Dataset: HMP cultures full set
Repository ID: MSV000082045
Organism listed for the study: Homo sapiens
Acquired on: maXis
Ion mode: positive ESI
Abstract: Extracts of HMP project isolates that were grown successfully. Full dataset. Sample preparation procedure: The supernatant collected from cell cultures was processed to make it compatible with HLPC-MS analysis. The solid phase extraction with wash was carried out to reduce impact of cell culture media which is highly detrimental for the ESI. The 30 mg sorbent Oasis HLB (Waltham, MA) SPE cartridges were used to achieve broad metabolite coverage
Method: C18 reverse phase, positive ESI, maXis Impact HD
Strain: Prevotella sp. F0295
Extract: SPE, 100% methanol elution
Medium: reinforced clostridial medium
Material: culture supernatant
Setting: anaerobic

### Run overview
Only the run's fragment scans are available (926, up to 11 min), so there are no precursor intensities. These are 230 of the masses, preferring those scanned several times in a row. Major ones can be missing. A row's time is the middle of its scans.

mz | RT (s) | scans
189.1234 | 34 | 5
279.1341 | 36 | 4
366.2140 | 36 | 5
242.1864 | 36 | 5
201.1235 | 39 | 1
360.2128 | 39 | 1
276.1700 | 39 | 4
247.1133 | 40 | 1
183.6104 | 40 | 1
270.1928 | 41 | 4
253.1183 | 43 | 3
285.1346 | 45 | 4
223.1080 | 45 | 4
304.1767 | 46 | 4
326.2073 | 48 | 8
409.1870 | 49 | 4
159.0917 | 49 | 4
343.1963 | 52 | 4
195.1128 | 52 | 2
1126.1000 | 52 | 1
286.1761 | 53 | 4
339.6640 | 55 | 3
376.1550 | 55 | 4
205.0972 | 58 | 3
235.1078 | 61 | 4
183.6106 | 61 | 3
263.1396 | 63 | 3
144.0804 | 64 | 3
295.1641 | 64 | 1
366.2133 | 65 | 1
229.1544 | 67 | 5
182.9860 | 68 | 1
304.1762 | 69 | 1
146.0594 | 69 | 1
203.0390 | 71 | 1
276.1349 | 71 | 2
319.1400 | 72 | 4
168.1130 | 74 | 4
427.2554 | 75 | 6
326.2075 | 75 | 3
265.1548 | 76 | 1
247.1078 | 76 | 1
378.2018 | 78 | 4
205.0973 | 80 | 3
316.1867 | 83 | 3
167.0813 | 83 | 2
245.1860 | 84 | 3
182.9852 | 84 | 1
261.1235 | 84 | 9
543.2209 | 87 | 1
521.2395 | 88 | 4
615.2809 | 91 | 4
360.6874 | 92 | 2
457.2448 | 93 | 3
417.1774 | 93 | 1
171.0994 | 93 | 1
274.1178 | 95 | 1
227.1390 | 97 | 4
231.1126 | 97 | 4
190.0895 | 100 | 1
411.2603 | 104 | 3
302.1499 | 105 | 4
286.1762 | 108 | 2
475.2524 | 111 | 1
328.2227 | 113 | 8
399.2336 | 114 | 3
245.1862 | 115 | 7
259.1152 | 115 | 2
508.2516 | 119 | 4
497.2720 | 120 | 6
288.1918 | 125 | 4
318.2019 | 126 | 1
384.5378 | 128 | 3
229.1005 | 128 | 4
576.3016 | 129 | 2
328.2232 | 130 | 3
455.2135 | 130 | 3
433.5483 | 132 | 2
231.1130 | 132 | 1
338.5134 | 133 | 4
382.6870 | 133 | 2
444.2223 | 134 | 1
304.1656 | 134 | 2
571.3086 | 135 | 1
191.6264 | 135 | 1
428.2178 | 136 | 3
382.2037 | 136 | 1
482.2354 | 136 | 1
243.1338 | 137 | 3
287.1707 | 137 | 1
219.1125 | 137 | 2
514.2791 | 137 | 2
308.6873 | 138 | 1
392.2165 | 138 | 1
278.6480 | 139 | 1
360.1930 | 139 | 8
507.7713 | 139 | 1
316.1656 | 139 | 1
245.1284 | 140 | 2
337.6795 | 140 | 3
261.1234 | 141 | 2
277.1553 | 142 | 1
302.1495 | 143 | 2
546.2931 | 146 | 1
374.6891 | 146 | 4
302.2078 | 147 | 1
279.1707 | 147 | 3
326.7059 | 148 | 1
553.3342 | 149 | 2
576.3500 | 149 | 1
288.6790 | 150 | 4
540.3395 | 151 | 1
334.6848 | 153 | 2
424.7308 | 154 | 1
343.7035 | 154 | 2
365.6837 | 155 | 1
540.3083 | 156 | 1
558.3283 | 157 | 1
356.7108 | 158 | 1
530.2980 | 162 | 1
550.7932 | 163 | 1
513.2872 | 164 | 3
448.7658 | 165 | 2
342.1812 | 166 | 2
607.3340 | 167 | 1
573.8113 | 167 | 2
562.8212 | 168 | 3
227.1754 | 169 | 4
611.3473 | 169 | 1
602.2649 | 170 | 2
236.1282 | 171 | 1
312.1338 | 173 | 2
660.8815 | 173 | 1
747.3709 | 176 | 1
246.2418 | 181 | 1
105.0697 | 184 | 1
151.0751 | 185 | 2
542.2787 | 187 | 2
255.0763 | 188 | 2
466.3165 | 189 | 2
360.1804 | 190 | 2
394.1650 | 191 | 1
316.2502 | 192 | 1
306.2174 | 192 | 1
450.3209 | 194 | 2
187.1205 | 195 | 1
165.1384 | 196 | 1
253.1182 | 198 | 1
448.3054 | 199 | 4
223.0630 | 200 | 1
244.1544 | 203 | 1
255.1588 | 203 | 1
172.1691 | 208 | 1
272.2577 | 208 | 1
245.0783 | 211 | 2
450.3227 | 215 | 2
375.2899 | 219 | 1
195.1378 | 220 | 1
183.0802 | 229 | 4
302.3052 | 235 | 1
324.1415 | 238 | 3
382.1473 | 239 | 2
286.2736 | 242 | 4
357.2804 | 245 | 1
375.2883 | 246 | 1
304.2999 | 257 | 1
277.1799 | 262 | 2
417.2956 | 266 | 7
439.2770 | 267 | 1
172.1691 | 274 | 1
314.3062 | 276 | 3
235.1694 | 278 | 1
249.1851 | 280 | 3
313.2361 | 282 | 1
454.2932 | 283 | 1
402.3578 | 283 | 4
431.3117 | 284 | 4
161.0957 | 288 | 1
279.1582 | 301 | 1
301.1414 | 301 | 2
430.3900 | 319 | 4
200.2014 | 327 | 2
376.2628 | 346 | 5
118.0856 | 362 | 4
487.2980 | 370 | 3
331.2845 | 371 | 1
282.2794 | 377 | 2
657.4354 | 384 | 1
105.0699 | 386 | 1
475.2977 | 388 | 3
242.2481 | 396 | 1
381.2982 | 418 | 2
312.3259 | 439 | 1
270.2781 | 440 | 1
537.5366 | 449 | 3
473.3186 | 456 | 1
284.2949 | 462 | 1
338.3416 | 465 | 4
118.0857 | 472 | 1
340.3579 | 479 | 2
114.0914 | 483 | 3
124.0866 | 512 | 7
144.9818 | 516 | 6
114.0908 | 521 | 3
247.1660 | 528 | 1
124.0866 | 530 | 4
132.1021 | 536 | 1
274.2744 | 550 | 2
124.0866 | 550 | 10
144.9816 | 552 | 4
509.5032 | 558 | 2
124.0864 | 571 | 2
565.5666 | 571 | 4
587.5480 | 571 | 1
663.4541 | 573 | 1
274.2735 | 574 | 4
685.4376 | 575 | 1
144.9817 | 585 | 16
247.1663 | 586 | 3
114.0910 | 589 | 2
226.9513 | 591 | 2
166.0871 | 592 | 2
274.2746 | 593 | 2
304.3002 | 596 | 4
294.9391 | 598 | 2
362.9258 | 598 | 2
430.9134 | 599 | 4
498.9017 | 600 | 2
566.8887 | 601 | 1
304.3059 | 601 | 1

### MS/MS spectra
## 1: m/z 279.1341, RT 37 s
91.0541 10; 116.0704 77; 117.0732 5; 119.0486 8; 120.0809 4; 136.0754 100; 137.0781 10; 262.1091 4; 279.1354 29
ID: C14H18N2O4, seen as [M+H]+. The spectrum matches tyrosyl-proline, NC(Cc1ccc(O)cc1)C(=O)N1CCCC1C(=O)O (MSI level 2). Compound class: Carboxylic acids and derivatives.
Assigned peaks:
  m/z 91.0541 C7H7+ benzyl/tropylium
  m/z 116.0704 C5H10NO2+ (*N1CCCC1C(=O)O)
  m/z 119.0486 C8H7O+ loss of C6H12N2O3
  m/z 120.0809 C8H10N+ phenylalanine immonium
  m/z 136.0754 C8H10NO+ tyrosine immonium
  m/z 279.1354 C14H19N2O4+ precursor

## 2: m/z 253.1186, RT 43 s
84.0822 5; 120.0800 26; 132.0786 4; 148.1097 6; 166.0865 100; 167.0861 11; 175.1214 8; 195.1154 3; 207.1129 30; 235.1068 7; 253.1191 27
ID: [M+H]+ of C12H16N2O4; probably Ser-phe, NC(CO)C(=O)NC(Cc1ccccc1)C(=O)O or a near isomer. Class: Carboxylic acids and derivatives.
Assigned peaks:
  m/z 120.0800 C8H10N+ loss of C4H7NO4
  m/z 166.0865 C9H12NO2+ loss of C3H5NO2
  m/z 175.1214 C11H15N2+ loss of CH2O4
  m/z 207.1129 C11H15N2O2+ loss of CH2O2
  m/z 235.1068 C12H15N2O3+ loss of H2O
  m/z 253.1191 C12H17N2O4+ precursor

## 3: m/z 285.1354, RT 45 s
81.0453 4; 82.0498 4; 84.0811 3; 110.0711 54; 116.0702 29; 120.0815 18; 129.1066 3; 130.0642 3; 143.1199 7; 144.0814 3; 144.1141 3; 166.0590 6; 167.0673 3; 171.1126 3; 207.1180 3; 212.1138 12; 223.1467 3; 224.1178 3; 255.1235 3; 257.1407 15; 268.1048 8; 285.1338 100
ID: [M+H]+ of C15H16N4O2; a weak lead is CYCLO(-HIS-PHE), O=C1NC(Cc2cnc[nH]2)C(=O)NC1Cc1ccccc1 or something close to it. Class: Carboxylic acids and derivatives.
Assigned peaks:
  m/z 81.0453 C4H5N2+
  m/z 84.0811 C5H10N+
  m/z 110.0711 C5H8N3+ loss of C10H9NO2
  m/z 116.0702 C5H10NO2+ loss of C10H7N3
  m/z 120.0815 C8H10N+ loss of C7H7N3O2
  m/z 130.0642 C9H8N+ loss of C6H9N3O2
  m/z 144.0814 C10H10N+ loss of C5H7N3O2
  m/z 224.1178 C14H14N3+ loss of CH3NO2
  m/z 255.1235 C14H15N4O+ loss of CH2O
  m/z 257.1407 C14H17N4O+ loss of CO
  m/z 285.1338 C15H17N4O2+ precursor

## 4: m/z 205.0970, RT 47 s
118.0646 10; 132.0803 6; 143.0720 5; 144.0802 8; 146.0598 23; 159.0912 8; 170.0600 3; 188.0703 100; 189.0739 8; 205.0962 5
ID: Level 2: Tryptophan | C11H12N2O2 | [M+H]+ | NC(Cc1c[nH]c2ccccc12)C(=O)O Could also be O=C(O)CNCc1c[nH]c2ccccc12. Compound class: Organoheterocyclic compounds / Indoles and derivatives.
Assigned peaks:
  m/z 118.0646 C8H8N+ loss of C3H5NO2
  m/z 132.0803 C9H10N+ loss of C2H3NO2
  m/z 144.0802 C10H10N+ loss of CH3NO2
  m/z 146.0598 C9H8NO+ loss of C2H5NO
  m/z 159.0912 C10H11N2+ loss of CH2O2
  m/z 170.0600 C11H8NO+ loss of H2O + NH3
  m/z 188.0703 C11H10NO2+ loss of NH3
  m/z 205.0962 C11H13N2O2+ precursor

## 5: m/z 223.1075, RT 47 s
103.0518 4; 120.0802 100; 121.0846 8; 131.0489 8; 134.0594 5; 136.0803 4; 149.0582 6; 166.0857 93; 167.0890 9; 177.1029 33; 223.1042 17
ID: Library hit: Glycyl-L-phenylalanine; C11H14N2O3; [M+H]+; NCC(=O)NC(Cc1ccccc1)C(=O)O. Compound class: Organic acids and derivatives / Carboxylic acids and derivatives.
Assigned peaks:
  m/z 120.0802 C8H10N+ phenylalanine immonium
  m/z 131.0489 C9H7O+ loss of C2H8N2O2
  m/z 149.0582 C9H9O2+ (*C(Cc1ccccc1)C(=O)O)
  m/z 166.0857 C9H12NO2+ (*NC(Cc1ccccc1)C(=O)O)
  m/z 177.1029 C10H13N2O+ loss of CH2O2

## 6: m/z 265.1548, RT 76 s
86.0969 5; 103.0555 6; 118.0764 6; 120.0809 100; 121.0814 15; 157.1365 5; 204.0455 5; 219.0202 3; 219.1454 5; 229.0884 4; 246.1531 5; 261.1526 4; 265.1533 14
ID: [M+H]+ of C14H20N2O3; a weak lead is Phenylalanylvaline, CC(C)C(NC(=O)C(N)Cc1ccccc1)C(=O)O or something close to it. This scan alone may not settle the call.
Assigned peaks:
  m/z 86.0969 C5H12N+ loss of C9H9NO3
  m/z 120.0809 C8H10N+ loss of C6H11NO3
  m/z 265.1533 C14H21N2O3+ precursor
Chance of each structure for C14H20N2O3 [M+H]+:
  Phenylalanylvaline, CC(C)C(NC(=O)C(N)Cc1ccccc1)C(=O)O: 0.13
  something else: 0.87

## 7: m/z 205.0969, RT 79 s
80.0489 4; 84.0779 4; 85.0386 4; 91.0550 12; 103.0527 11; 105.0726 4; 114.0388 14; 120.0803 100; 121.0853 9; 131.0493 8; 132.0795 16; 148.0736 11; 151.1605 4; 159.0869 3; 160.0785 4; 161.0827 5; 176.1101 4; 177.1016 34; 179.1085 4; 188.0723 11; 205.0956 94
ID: [M+H]+ of C11H12N2O2; a weak lead is O=C1CNC(=O)C(Cc2ccccc2)N1 or something close to it. Class: Carboxylic acids and derivatives.
Assigned peaks:
  m/z 85.0386 C3H5N2O+ loss of C8H8O
  m/z 91.0550 C7H7+ loss of C4H6N2O2
  m/z 120.0803 C8H10N+ loss of C3H3NO2
  m/z 131.0493 C9H7O+ loss of C2H6N2O
  m/z 132.0795 C9H10N+ loss of C2H3NO2
  m/z 177.1016 C10H13N2O+ loss of CO
  m/z 205.0956 C11H13N2O2+ precursor

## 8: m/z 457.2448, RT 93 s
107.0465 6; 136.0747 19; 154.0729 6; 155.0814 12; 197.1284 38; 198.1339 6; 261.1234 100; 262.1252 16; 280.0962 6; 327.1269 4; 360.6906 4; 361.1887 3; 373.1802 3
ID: [M+H]+ of C24H32N4O5; a weak lead is Mabetailiamide, CC(C)C1NC(=O)C2CCCN2C(=O)C(Cc2ccc(O)cc2)NC(=O)C2CCCN2C1=O or something close to it. Class: Carboxylic acids and derivatives.
Assigned peaks:
  m/z 136.0747 C8H10NO+
  m/z 155.0814 C7H11N2O2+
  m/z 197.1284 C10H17N2O2+
  m/z 261.1234 C14H17N2O3+ loss of C10H16N2O2
  m/z 280.0962 C17H14NO3+ loss of C7H19N3O2

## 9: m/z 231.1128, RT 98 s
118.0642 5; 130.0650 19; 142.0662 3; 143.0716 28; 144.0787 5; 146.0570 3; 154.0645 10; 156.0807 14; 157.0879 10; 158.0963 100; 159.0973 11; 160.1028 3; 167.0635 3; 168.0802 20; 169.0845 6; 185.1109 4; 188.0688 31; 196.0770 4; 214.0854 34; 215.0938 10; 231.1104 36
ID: Formula C13H14N2O2, ion [M+H]+. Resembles Tetrahydroharman-3-carboxylic acid (CC1NC(C(=O)O)Cc2c1[nH]c1ccccc21) but not peak for peak; possibly an isomer. (Alkaloids and derivatives / Harmala alkaloids).
Assigned peaks:
  m/z 118.0642 C8H8N+ loss of C5H7NO2
  m/z 130.0650 C9H8N+ loss of C4H7NO2
  m/z 143.0716 C10H9N+•
  m/z 154.0645 C11H8N+ loss of C2H7NO2
  m/z 156.0807 C11H10N+ loss of C2H5NO2
  m/z 157.0879 C11H11N+•
  m/z 158.0963 C11H12N+ loss of C2H3NO2
  m/z 168.0802 C12H10N+ loss of CH5NO2
  m/z 188.0688 C11H10NO2+ loss of C2H5N
  m/z 214.0854 C13H12NO2+ loss of NH3
  m/z 231.1104 C13H15N2O2+ precursor

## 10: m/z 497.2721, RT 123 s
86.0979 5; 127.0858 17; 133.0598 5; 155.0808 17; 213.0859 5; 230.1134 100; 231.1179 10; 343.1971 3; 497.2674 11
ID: [M+H]+ of C22H36N6O7; a weak lead is CCC(C)C(NC(=O)C1CCCN1C(=O)CN)C(=O)N1CCCC1C(=O)NC(CC(N)=O)C(=O)O or something close to it. Class: Polypeptides.
Assigned peaks:
  m/z 127.0858 C6H11N2O+
  m/z 133.0598 C4H9N2O3+
  m/z 155.0808 C7H11N2O2+
  m/z 213.0859 C9H13N2O4+
  m/z 230.1134 C9H16N3O4+
  m/z 497.2674 C22H37N6O7+ precursor

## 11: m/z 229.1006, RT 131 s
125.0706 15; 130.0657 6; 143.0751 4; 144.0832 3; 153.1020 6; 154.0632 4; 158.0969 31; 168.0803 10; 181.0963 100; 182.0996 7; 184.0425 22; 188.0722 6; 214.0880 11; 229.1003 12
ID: [M+H]+ of C10H16N2O2S; a weak lead is cyclo(methionylpropyl), CSCCC1NC(=O)C2CCCN2C1=O or something close to it. Class: Carboxylic acids and derivatives.
Assigned peaks:
  m/z 125.0706 C6H9N2O+ loss of C4H8OS
  m/z 130.0657 C9H8N+
  m/z 153.1020 C8H13N2O+ loss of C2H4OS
  m/z 181.0963 C9H13N2O2+ loss of CH4S
  m/z 184.0425 C8H10NO2S+ loss of C2H7N
  m/z 188.0722 C8H14NO2S+ loss of C2H3N
  m/z 229.1003 C10H17N2O2S+ precursor

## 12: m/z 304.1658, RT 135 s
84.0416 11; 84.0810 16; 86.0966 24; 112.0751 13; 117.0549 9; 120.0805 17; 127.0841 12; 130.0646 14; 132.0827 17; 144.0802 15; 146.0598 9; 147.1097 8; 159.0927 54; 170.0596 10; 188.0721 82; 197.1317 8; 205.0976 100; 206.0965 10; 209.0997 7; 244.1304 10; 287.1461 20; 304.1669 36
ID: [M+H]+ of C16H21N3O3; a weak lead is Val-trp, CC(C)C(N)C(=O)NC(Cc1c[nH]c2ccccc12)C(=O)O or something close to it. Class: Carboxylic acids and derivatives.
Assigned peaks:
  m/z 84.0810 C5H10N+
  m/z 86.0966 C5H12N+
  m/z 112.0751 C6H10NO+ loss of C10H12N2O2
  m/z 117.0549 C5H9O3+ loss of C11H13N3
  m/z 120.0805 C8H10N+ loss of C8H12N2O3
  m/z 130.0646 C9H8N+ loss of C7H14N2O3
  m/z 144.0802 C10H10N+ loss of C6H12N2O3
  m/z 146.0598 C9H8NO+ loss of C7H14N2O2
  m/z 170.0596 C11H8NO+ loss of C5H14N2O2
  m/z 197.1317 C15H17+ loss of CH5N3O3
  m/z 205.0976 C11H13N2O2+ loss of C5H9NO
  m/z 206.0965 C15H12N+
  m/z 304.1669 C16H22N3O3+ precursor

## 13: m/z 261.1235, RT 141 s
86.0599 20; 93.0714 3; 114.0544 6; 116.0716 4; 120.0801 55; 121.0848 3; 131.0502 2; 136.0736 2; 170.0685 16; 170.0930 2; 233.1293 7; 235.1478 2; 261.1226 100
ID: [M+H]+ of C14H16N2O3. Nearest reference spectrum cyclo(Phe-4-Hyp), O=C1NC(Cc2ccccc2)C(=O)N2CC(O)CC12; the fit is partial, so an isomer is as likely. The spectrum does not separate it from cyclo(-L-Phe-D-6-Hyp) (O=C1C(Cc2ccccc2)NC(=O)C2(O)CCCN12). Compound class: Organic acids and derivatives > Carboxylic acids and derivatives.
Assigned peaks:
  m/z 114.0544 C5H8NO2+ loss of C9H9NO
  m/z 120.0801 C8H10N+ loss of C6H7NO3
  m/z 170.0685 C7H10N2O3+•
  m/z 233.1293 C13H17N2O2+ loss of CO
  m/z 261.1226 C14H17N2O3+ precursor

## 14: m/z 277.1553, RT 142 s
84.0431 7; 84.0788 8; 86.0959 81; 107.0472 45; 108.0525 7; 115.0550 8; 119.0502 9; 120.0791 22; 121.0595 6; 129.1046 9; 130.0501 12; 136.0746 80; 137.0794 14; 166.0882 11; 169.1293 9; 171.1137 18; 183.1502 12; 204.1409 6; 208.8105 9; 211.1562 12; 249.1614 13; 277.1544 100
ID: [M+H]+ of C15H20N2O3; a weak lead is Cyclo(Tyr-Leu), CC(C)CC1NC(=O)C(Cc2ccc(O)cc2)NC1=O or something close to it.

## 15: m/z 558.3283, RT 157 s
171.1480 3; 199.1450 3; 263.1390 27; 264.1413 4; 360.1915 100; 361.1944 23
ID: [M+H]+ of C29H43N5O6; probably CC(C)C(N)C(=O)NC(C(=O)N1CCCC1C(=O)N1CCCC1C(=O)NC(Cc1ccccc1)C(=O)O)C(C)C or a near isomer. Class: Polypeptides.
Assigned peaks:
  m/z 263.1390 C14H19N2O3+
  m/z 360.1915 C19H26N3O4+ loss of C10H18N2O2

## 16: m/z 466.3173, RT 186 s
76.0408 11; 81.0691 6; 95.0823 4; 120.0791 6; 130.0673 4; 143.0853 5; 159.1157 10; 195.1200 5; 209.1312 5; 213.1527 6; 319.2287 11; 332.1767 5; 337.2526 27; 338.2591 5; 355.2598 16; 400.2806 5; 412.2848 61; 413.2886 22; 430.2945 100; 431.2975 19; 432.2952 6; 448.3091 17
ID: Level 3: C26H43NO6 | [M+H]+ | glycohyocholic acid or isomer | CC(CCC(=O)NCC(=O)O)C1CCC2C3C(O)C(O)C4CC(O)CCC4(C)C3CCC12C. Compound class: Lipids and lipid-like molecules / Steroids and steroid derivatives.
Assigned peaks:
  m/z 337.2526 C24H33O+
  m/z 355.2598 C24H35O2+
  m/z 412.2848 C26H38NO3+ loss of 3 H2O
  m/z 430.2945 C26H40NO4+ loss of 2 H2O

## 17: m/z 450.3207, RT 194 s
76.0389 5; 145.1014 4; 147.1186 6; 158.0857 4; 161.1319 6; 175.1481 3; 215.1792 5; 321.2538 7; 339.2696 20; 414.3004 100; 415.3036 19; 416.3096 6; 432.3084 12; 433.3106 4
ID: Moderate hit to Glycoursodeoxycholic acid, CC(CCC(=O)NCC(=O)O)C1CCC2C3C(O)CC4CC(O)CCC4(C)C3CCC12C; C26H43NO5 as [M+H]+. The formula is firmer than the structure. The isomer Glycohyodeoxycholic acid (CC(CCC(=O)NCC(=O)O)C1CCC2C3CC(O)C4CC(O)CCC4(C)C3CCC12C) fits about as well. Belongs to Lipids and lipid-like molecules / Steroids and steroid derivatives.
Assigned peaks:
  m/z 161.1319 C12H17+
  m/z 175.1481 C13H19+
  m/z 215.1792 C16H23+
  m/z 339.2696 C24H35O+
  m/z 414.3004 C26H40NO3+ loss of 2 H2O
  m/z 432.3084 C26H42NO4+ loss of H2O

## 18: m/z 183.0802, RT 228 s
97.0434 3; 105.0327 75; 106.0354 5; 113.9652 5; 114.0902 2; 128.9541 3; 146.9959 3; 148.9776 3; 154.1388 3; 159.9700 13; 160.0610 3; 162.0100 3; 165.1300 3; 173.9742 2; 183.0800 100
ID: [M+H]+ of C13H10O, probably Benzophenone, O=C(c1ccccc1)c1ccccc1. Class: Benzene and substituted derivatives.
Assigned peaks:
  m/z 105.0327 C7H5O+ benzoyl
  m/z 183.0800 C13H11O+ precursor
Chance of each structure for C13H10O [M+H]+:
  Benzophenone, O=C(c1ccccc1)c1ccccc1: 0.89
  something else: 0.11

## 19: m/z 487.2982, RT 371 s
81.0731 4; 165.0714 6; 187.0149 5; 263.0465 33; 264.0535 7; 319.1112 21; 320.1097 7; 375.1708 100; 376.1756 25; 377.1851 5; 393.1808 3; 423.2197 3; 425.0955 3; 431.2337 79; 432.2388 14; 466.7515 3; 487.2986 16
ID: Tentatively CC(C)(C)c1cc2c(c(C(C)(C)C)c1)OP(=O)(O)Oc1c(cc(C(C)(C)C)cc1C(C)(C)C)C2 (C29H43O4P, [M+H]+). Class: Organic phosphoric acids and derivatives.
Assigned peaks:
  m/z 187.0149 C7H8O4P+
  m/z 375.1708 C21H28O4P+ loss of C8H16
  m/z 377.1851 C21H30O4P+ loss of C8H14
  m/z 431.2337 C25H36O4P+ loss of C4H8
  m/z 487.2986 C29H44O4P+ precursor
Chance of each structure for C29H43O4P [M+H]+:
  CC(C)(C)c1cc2c(c(C(C)(C)C)c1)OP(=O)(O)Oc1c(cc(C(C)(C)C)cc1C(C)(C)C)C2: 0.55
  COP1(=O)Oc2c(cc(C(C)(C)C)cc2C(C)(C)C)-c2cc(C(C)(C)C)cc(C(C)(C)C)c2O1: 0.03
  CC(C)(C)c1cc(C(C)(C)C)c2cc1Cc1cc(c(C(C)(C)C)cc1C(C)(C)C)OP(=O)(O)O2: 0.03
  something else: 0.39

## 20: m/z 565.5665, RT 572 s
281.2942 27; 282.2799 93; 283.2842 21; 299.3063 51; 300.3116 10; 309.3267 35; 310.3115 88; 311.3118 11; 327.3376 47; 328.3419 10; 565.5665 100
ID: [M+H]+ of C36H72N2O2; probably N-[2-(hexadecanoylamino)ethyl]octadecanamide, CCCCCCCCCCCCCCCCCC(=O)NCCNC(=O)CCCCCCCCCCCCCCC or a near isomer. Class: Fatty Acyls.
Assigned peaks:
  m/z 281.2942 C18H37N2+
  m/z 282.2799 C18H36NO+
  m/z 299.3063 C18H39N2O+
  m/z 309.3267 C20H41N2+
  m/z 310.3115 C20H40NO+
  m/z 327.3376 C20H43N2O+
  m/z 565.5665 C36H73N2O2+ precursor

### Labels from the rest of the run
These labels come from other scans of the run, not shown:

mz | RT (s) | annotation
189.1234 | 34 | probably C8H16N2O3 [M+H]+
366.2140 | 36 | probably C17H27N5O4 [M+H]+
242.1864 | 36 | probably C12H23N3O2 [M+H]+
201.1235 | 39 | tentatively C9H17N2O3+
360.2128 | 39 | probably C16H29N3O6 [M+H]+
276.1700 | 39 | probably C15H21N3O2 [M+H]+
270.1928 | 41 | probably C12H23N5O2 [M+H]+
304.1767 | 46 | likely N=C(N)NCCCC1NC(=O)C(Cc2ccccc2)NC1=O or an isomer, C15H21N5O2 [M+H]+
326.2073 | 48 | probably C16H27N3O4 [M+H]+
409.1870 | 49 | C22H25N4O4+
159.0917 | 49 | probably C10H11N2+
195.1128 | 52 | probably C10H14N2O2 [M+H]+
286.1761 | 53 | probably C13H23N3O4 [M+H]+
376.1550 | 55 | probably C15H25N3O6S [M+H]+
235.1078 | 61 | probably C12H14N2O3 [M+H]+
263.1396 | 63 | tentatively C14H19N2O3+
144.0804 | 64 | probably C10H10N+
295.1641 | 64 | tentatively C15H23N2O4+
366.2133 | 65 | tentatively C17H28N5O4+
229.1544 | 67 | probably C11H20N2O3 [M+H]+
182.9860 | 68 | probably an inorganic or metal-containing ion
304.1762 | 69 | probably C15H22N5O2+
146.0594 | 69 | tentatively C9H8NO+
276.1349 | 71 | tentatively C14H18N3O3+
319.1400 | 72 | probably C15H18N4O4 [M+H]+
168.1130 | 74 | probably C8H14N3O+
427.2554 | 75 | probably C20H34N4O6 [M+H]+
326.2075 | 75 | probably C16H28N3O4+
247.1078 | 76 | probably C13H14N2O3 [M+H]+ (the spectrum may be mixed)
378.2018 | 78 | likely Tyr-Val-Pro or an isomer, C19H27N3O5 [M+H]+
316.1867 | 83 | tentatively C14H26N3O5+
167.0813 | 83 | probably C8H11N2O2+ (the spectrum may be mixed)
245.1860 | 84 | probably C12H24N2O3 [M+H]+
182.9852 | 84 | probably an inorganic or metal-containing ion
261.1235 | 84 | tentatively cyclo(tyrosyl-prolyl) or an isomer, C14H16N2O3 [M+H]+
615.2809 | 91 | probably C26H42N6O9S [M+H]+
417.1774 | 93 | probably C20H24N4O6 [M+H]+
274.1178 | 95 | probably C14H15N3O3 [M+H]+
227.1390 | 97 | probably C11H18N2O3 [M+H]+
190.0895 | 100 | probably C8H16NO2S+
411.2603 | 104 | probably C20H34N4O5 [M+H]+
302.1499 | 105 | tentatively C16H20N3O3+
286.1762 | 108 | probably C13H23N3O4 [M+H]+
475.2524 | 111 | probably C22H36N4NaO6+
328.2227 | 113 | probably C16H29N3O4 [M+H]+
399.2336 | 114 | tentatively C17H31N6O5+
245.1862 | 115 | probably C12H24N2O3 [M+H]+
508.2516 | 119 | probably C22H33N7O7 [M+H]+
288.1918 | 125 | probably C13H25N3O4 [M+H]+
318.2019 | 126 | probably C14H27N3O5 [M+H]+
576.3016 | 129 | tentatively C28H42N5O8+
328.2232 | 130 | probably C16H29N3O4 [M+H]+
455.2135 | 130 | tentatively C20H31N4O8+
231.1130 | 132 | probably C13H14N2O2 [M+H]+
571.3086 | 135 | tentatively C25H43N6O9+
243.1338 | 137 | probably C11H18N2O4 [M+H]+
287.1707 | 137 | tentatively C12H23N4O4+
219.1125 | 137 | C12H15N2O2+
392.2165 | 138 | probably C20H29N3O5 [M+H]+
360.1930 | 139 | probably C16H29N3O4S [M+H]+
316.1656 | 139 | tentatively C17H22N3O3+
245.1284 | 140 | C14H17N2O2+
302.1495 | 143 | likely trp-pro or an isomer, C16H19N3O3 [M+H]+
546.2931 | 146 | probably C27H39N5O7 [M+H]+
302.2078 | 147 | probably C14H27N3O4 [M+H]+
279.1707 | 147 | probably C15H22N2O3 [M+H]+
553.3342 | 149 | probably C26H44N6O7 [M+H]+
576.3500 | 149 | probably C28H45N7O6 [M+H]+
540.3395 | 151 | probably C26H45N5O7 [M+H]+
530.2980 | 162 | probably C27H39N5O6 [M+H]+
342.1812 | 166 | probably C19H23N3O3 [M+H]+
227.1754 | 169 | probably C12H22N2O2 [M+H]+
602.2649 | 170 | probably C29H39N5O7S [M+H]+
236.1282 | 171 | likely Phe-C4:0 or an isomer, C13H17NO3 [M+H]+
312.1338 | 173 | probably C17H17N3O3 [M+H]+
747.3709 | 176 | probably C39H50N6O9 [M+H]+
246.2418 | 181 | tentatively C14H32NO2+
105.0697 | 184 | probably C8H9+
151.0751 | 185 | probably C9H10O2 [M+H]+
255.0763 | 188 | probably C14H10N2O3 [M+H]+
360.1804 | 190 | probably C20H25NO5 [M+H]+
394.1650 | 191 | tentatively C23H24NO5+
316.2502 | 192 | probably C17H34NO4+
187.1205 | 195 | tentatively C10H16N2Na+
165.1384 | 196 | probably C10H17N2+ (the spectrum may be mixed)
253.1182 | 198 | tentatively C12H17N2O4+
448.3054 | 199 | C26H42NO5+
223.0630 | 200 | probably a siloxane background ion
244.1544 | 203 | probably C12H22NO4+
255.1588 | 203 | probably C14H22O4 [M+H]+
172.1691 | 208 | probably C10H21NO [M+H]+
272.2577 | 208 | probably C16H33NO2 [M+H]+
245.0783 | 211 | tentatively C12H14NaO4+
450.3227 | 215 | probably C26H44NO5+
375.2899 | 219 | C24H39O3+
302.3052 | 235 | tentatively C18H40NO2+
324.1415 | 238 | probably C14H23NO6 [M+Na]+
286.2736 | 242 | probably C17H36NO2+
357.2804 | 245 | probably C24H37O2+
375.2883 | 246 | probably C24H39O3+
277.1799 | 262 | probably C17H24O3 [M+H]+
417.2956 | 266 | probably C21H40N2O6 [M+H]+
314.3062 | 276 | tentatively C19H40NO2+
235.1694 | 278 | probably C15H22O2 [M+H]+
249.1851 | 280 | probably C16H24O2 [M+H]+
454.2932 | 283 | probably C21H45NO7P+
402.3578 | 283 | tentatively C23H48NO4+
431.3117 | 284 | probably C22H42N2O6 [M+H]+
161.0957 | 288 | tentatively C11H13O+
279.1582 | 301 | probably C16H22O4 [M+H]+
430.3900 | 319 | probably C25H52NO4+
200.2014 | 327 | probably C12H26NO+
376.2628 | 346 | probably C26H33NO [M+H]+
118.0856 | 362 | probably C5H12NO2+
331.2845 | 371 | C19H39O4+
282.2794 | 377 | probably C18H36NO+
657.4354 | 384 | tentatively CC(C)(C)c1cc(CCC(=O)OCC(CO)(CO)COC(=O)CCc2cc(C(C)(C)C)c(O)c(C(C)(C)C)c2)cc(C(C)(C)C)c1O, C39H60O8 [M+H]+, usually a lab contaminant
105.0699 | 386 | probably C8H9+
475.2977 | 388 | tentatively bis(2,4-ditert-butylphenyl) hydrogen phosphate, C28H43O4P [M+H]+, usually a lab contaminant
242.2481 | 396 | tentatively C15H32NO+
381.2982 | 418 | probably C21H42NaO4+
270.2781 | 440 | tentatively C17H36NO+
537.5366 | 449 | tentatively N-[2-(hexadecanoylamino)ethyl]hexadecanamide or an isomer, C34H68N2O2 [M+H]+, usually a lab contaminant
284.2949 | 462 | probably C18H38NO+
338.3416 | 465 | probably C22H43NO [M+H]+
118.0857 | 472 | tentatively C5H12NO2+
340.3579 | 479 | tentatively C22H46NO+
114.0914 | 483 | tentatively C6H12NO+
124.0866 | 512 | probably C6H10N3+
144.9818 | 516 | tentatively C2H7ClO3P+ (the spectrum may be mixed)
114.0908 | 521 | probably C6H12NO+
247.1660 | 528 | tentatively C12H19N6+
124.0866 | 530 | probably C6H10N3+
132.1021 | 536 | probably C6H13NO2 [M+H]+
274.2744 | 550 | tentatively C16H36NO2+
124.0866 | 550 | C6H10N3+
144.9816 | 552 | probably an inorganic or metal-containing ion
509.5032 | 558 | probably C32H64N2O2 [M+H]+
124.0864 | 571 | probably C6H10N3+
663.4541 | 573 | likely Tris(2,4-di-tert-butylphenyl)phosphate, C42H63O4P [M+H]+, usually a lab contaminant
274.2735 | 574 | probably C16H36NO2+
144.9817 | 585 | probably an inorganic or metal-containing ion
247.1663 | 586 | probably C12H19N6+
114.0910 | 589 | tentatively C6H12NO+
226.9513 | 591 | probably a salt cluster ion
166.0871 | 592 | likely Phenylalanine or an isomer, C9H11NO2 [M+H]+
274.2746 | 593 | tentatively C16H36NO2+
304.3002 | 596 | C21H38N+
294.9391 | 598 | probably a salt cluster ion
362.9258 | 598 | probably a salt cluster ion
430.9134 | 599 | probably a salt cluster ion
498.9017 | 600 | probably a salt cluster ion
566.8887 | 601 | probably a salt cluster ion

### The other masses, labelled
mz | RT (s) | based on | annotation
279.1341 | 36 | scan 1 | putatively tyrosyl-proline, C14H18N2O4 [M+H]+
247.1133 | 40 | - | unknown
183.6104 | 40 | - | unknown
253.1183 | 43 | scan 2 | likely Ser-phe or an isomer, C12H16N2O4 [M+H]+
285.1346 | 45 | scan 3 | tentatively CYCLO(-HIS-PHE) or an isomer, C15H16N4O2 [M+H]+
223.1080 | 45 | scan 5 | putatively Glycyl-L-phenylalanine, C11H14N2O3 [M+H]+
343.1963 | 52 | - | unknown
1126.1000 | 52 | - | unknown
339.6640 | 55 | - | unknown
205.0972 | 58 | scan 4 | putatively Tryptophan or an isomer, C11H12N2O2 [M+H]+
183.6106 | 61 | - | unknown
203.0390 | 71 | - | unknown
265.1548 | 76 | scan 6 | tentatively Phenylalanylvaline or an isomer, C14H20N2O3 [M+H]+
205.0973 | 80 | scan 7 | tentatively O=C1CNC(=O)C(Cc2ccccc2)N1 or an isomer, C11H12N2O2 [M+H]+
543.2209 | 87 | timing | probably [2M+Na]+ of the molecule that gives 261.1235 (tentatively cyclo(tyrosyl-prolyl) or an isomer)
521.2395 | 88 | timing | probably [2M+H]+ of the molecule that gives 261.1235 (tentatively cyclo(tyrosyl-prolyl) or an isomer)
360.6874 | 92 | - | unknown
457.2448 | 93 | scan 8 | tentatively Mabetailiamide or an isomer, C24H32N4O5 [M+H]+
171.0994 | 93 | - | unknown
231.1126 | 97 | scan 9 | tentatively Tetrahydroharman-3-carboxylic acid or an isomer, C13H14N2O2 [M+H]+
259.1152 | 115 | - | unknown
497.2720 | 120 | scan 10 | tentatively CCC(C)C(NC(=O)C1CCCN1C(=O)CN)C(=O)N1CCCC1C(=O)NC(CC(N)=O)C(=O)O or an isomer, C22H36N6O7 [M+H]+
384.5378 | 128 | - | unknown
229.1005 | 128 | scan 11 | tentatively cyclo(methionylpropyl) or an isomer, C10H16N2O2S [M+H]+
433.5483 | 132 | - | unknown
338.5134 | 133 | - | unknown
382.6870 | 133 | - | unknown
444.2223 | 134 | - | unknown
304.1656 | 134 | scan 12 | tentatively Val-trp or an isomer, C16H21N3O3 [M+H]+
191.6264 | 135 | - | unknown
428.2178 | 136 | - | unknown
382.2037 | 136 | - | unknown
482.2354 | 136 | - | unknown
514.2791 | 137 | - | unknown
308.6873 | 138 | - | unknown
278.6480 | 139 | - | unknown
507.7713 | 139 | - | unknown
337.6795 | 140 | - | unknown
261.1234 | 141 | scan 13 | tentatively cyclo(Phe-4-Hyp) or an isomer, C14H16N2O3 [M+H]+
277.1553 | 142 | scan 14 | tentatively Cyclo(Tyr-Leu) or an isomer, C15H20N2O3 [M+H]+
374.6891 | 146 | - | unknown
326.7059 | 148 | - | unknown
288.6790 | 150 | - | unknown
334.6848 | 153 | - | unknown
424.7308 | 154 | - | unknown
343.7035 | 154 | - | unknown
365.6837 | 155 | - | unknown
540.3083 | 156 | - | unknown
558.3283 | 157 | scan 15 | likely CC(C)C(N)C(=O)NC(C(=O)N1CCCC1C(=O)N1CCCC1C(=O)NC(Cc1ccccc1)C(=O)O)C(C)C or an isomer, C29H43N5O6 [M+H]+
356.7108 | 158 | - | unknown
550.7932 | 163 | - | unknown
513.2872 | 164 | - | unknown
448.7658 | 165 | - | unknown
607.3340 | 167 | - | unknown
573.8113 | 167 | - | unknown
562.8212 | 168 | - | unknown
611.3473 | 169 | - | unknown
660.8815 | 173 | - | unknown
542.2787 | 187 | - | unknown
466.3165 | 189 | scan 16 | tentatively glycohyocholic acid or an isomer, C26H43NO6 [M+H]+
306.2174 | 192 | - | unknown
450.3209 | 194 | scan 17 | tentatively Glycoursodeoxycholic acid or an isomer, C26H43NO5 [M+H]+
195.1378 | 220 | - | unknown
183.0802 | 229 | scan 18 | likely Benzophenone, C13H10O [M+H]+, usually a lab contaminant
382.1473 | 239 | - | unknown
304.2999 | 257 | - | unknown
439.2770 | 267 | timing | probably [M+Na]+ of the molecule that gives 417.2956 (C21H40N2O6)
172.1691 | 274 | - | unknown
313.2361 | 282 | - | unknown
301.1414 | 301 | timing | probably [M+Na]+ of the molecule that gives 279.1582 (C16H22O4)
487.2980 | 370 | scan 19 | tentatively CC(C)(C)c1cc2c(c(C(C)(C)C)c1)OP(=O)(O)Oc1c(cc(C(C)(C)C)cc1C(C)(C)C)C2, C29H43O4P [M+H]+, usually a lab contaminant
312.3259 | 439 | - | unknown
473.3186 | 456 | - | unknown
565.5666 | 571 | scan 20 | likely N-[2-(hexadecanoylamino)ethyl]octadecanamide or an isomer, C36H72N2O2 [M+H]+, usually a lab contaminant
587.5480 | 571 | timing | probably [M+Na]+ of the molecule that gives 565.5666 (likely N-[2-(hexadecanoylamino)ethyl]octadecanamide or an isomer), usually a lab contaminant
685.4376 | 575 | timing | probably [M+Na]+ of the molecule that gives 663.4541 (likely Tris(2,4-di-tert-butylphenyl)phosphate), usually a lab contaminant
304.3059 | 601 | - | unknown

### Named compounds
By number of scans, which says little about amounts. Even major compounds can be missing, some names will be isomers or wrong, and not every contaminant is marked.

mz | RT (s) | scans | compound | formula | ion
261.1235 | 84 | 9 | tentatively cyclo(tyrosyl-prolyl) or an isomer | C14H16N2O3 | [M+H]+
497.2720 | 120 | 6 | tentatively CCC(C)C(NC(=O)C1CCCN1C(=O)CN)C(=O)N1CCCC1C(=O)NC(CC(N)=O)C(=O)O or an isomer | C22H36N6O7 | [M+H]+
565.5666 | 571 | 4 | likely N-[2-(hexadecanoylamino)ethyl]octadecanamide or an isomer, usually a lab contaminant | C36H72N2O2 | [M+H]+
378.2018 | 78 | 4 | likely Tyr-Val-Pro or an isomer | C19H27N3O5 | [M+H]+
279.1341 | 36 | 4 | putatively tyrosyl-proline | C14H18N2O4 | [M+H]+
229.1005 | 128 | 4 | tentatively cyclo(methionylpropyl) or an isomer | C10H16N2O2S | [M+H]+
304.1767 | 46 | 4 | likely N=C(N)NCCCC1NC(=O)C(Cc2ccccc2)NC1=O or an isomer | C15H21N5O2 | [M+H]+
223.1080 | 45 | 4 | putatively Glycyl-L-phenylalanine | C11H14N2O3 | [M+H]+
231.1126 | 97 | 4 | tentatively Tetrahydroharman-3-carboxylic acid or an isomer | C13H14N2O2 | [M+H]+
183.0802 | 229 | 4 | likely Benzophenone, usually a lab contaminant | C13H10O | [M+H]+
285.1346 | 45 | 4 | tentatively CYCLO(-HIS-PHE) or an isomer | C15H16N4O2 | [M+H]+
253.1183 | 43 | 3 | likely Ser-phe or an isomer | C12H16N2O4 | [M+H]+
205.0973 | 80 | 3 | tentatively O=C1CNC(=O)C(Cc2ccccc2)N1 or an isomer | C11H12N2O2 | [M+H]+
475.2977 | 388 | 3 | tentatively bis(2,4-ditert-butylphenyl) hydrogen phosphate, usually a lab contaminant | C28H43O4P | [M+H]+
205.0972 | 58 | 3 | putatively Tryptophan or an isomer | C11H12N2O2 | [M+H]+
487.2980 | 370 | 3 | tentatively CC(C)(C)c1cc2c(c(C(C)(C)C)c1)OP(=O)(O)Oc1c(cc(C(C)(C)C)cc1C(C)(C)C)C2, usually a lab contaminant | C29H43O4P | [M+H]+
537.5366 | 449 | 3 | tentatively N-[2-(hexadecanoylamino)ethyl]hexadecanamide or an isomer, usually a lab contaminant | C34H68N2O2 | [M+H]+
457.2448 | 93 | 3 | tentatively Mabetailiamide or an isomer | C24H32N4O5 | [M+H]+
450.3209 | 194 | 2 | tentatively Glycoursodeoxycholic acid or an isomer | C26H43NO5 | [M+H]+
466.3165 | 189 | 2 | tentatively glycohyocholic acid or an isomer | C26H43NO6 | [M+H]+
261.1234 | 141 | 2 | tentatively cyclo(Phe-4-Hyp) or an isomer | C14H16N2O3 | [M+H]+
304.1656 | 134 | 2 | tentatively Val-trp or an isomer | C16H21N3O3 | [M+H]+
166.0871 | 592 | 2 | likely Phenylalanine or an isomer | C9H11NO2 | [M+H]+
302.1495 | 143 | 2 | likely trp-pro or an isomer | C16H19N3O3 | [M+H]+
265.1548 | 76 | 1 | tentatively Phenylalanylvaline or an isomer | C14H20N2O3 | [M+H]+
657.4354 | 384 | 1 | tentatively CC(C)(C)c1cc(CCC(=O)OCC(CO)(CO)COC(=O)CCc2cc(C(C)(C)C)c(O)c(C(C)(C)C)c2)cc(C(C)(C)C)c1O, usually a lab contaminant | C39H60O8 | [M+H]+
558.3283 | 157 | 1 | likely CC(C)C(N)C(=O)NC(C(=O)N1CCCC1C(=O)N1CCCC1C(=O)NC(Cc1ccccc1)C(=O)O)C(C)C or an isomer | C29H43N5O6 | [M+H]+
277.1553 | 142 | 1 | tentatively Cyclo(Tyr-Leu) or an isomer | C15H20N2O3 | [M+H]+
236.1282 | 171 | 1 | likely Phe-C4:0 or an isomer | C13H17NO3 | [M+H]+
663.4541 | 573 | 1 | likely Tris(2,4-di-tert-butylphenyl)phosphate, usually a lab contaminant | C42H63O4P | [M+H]+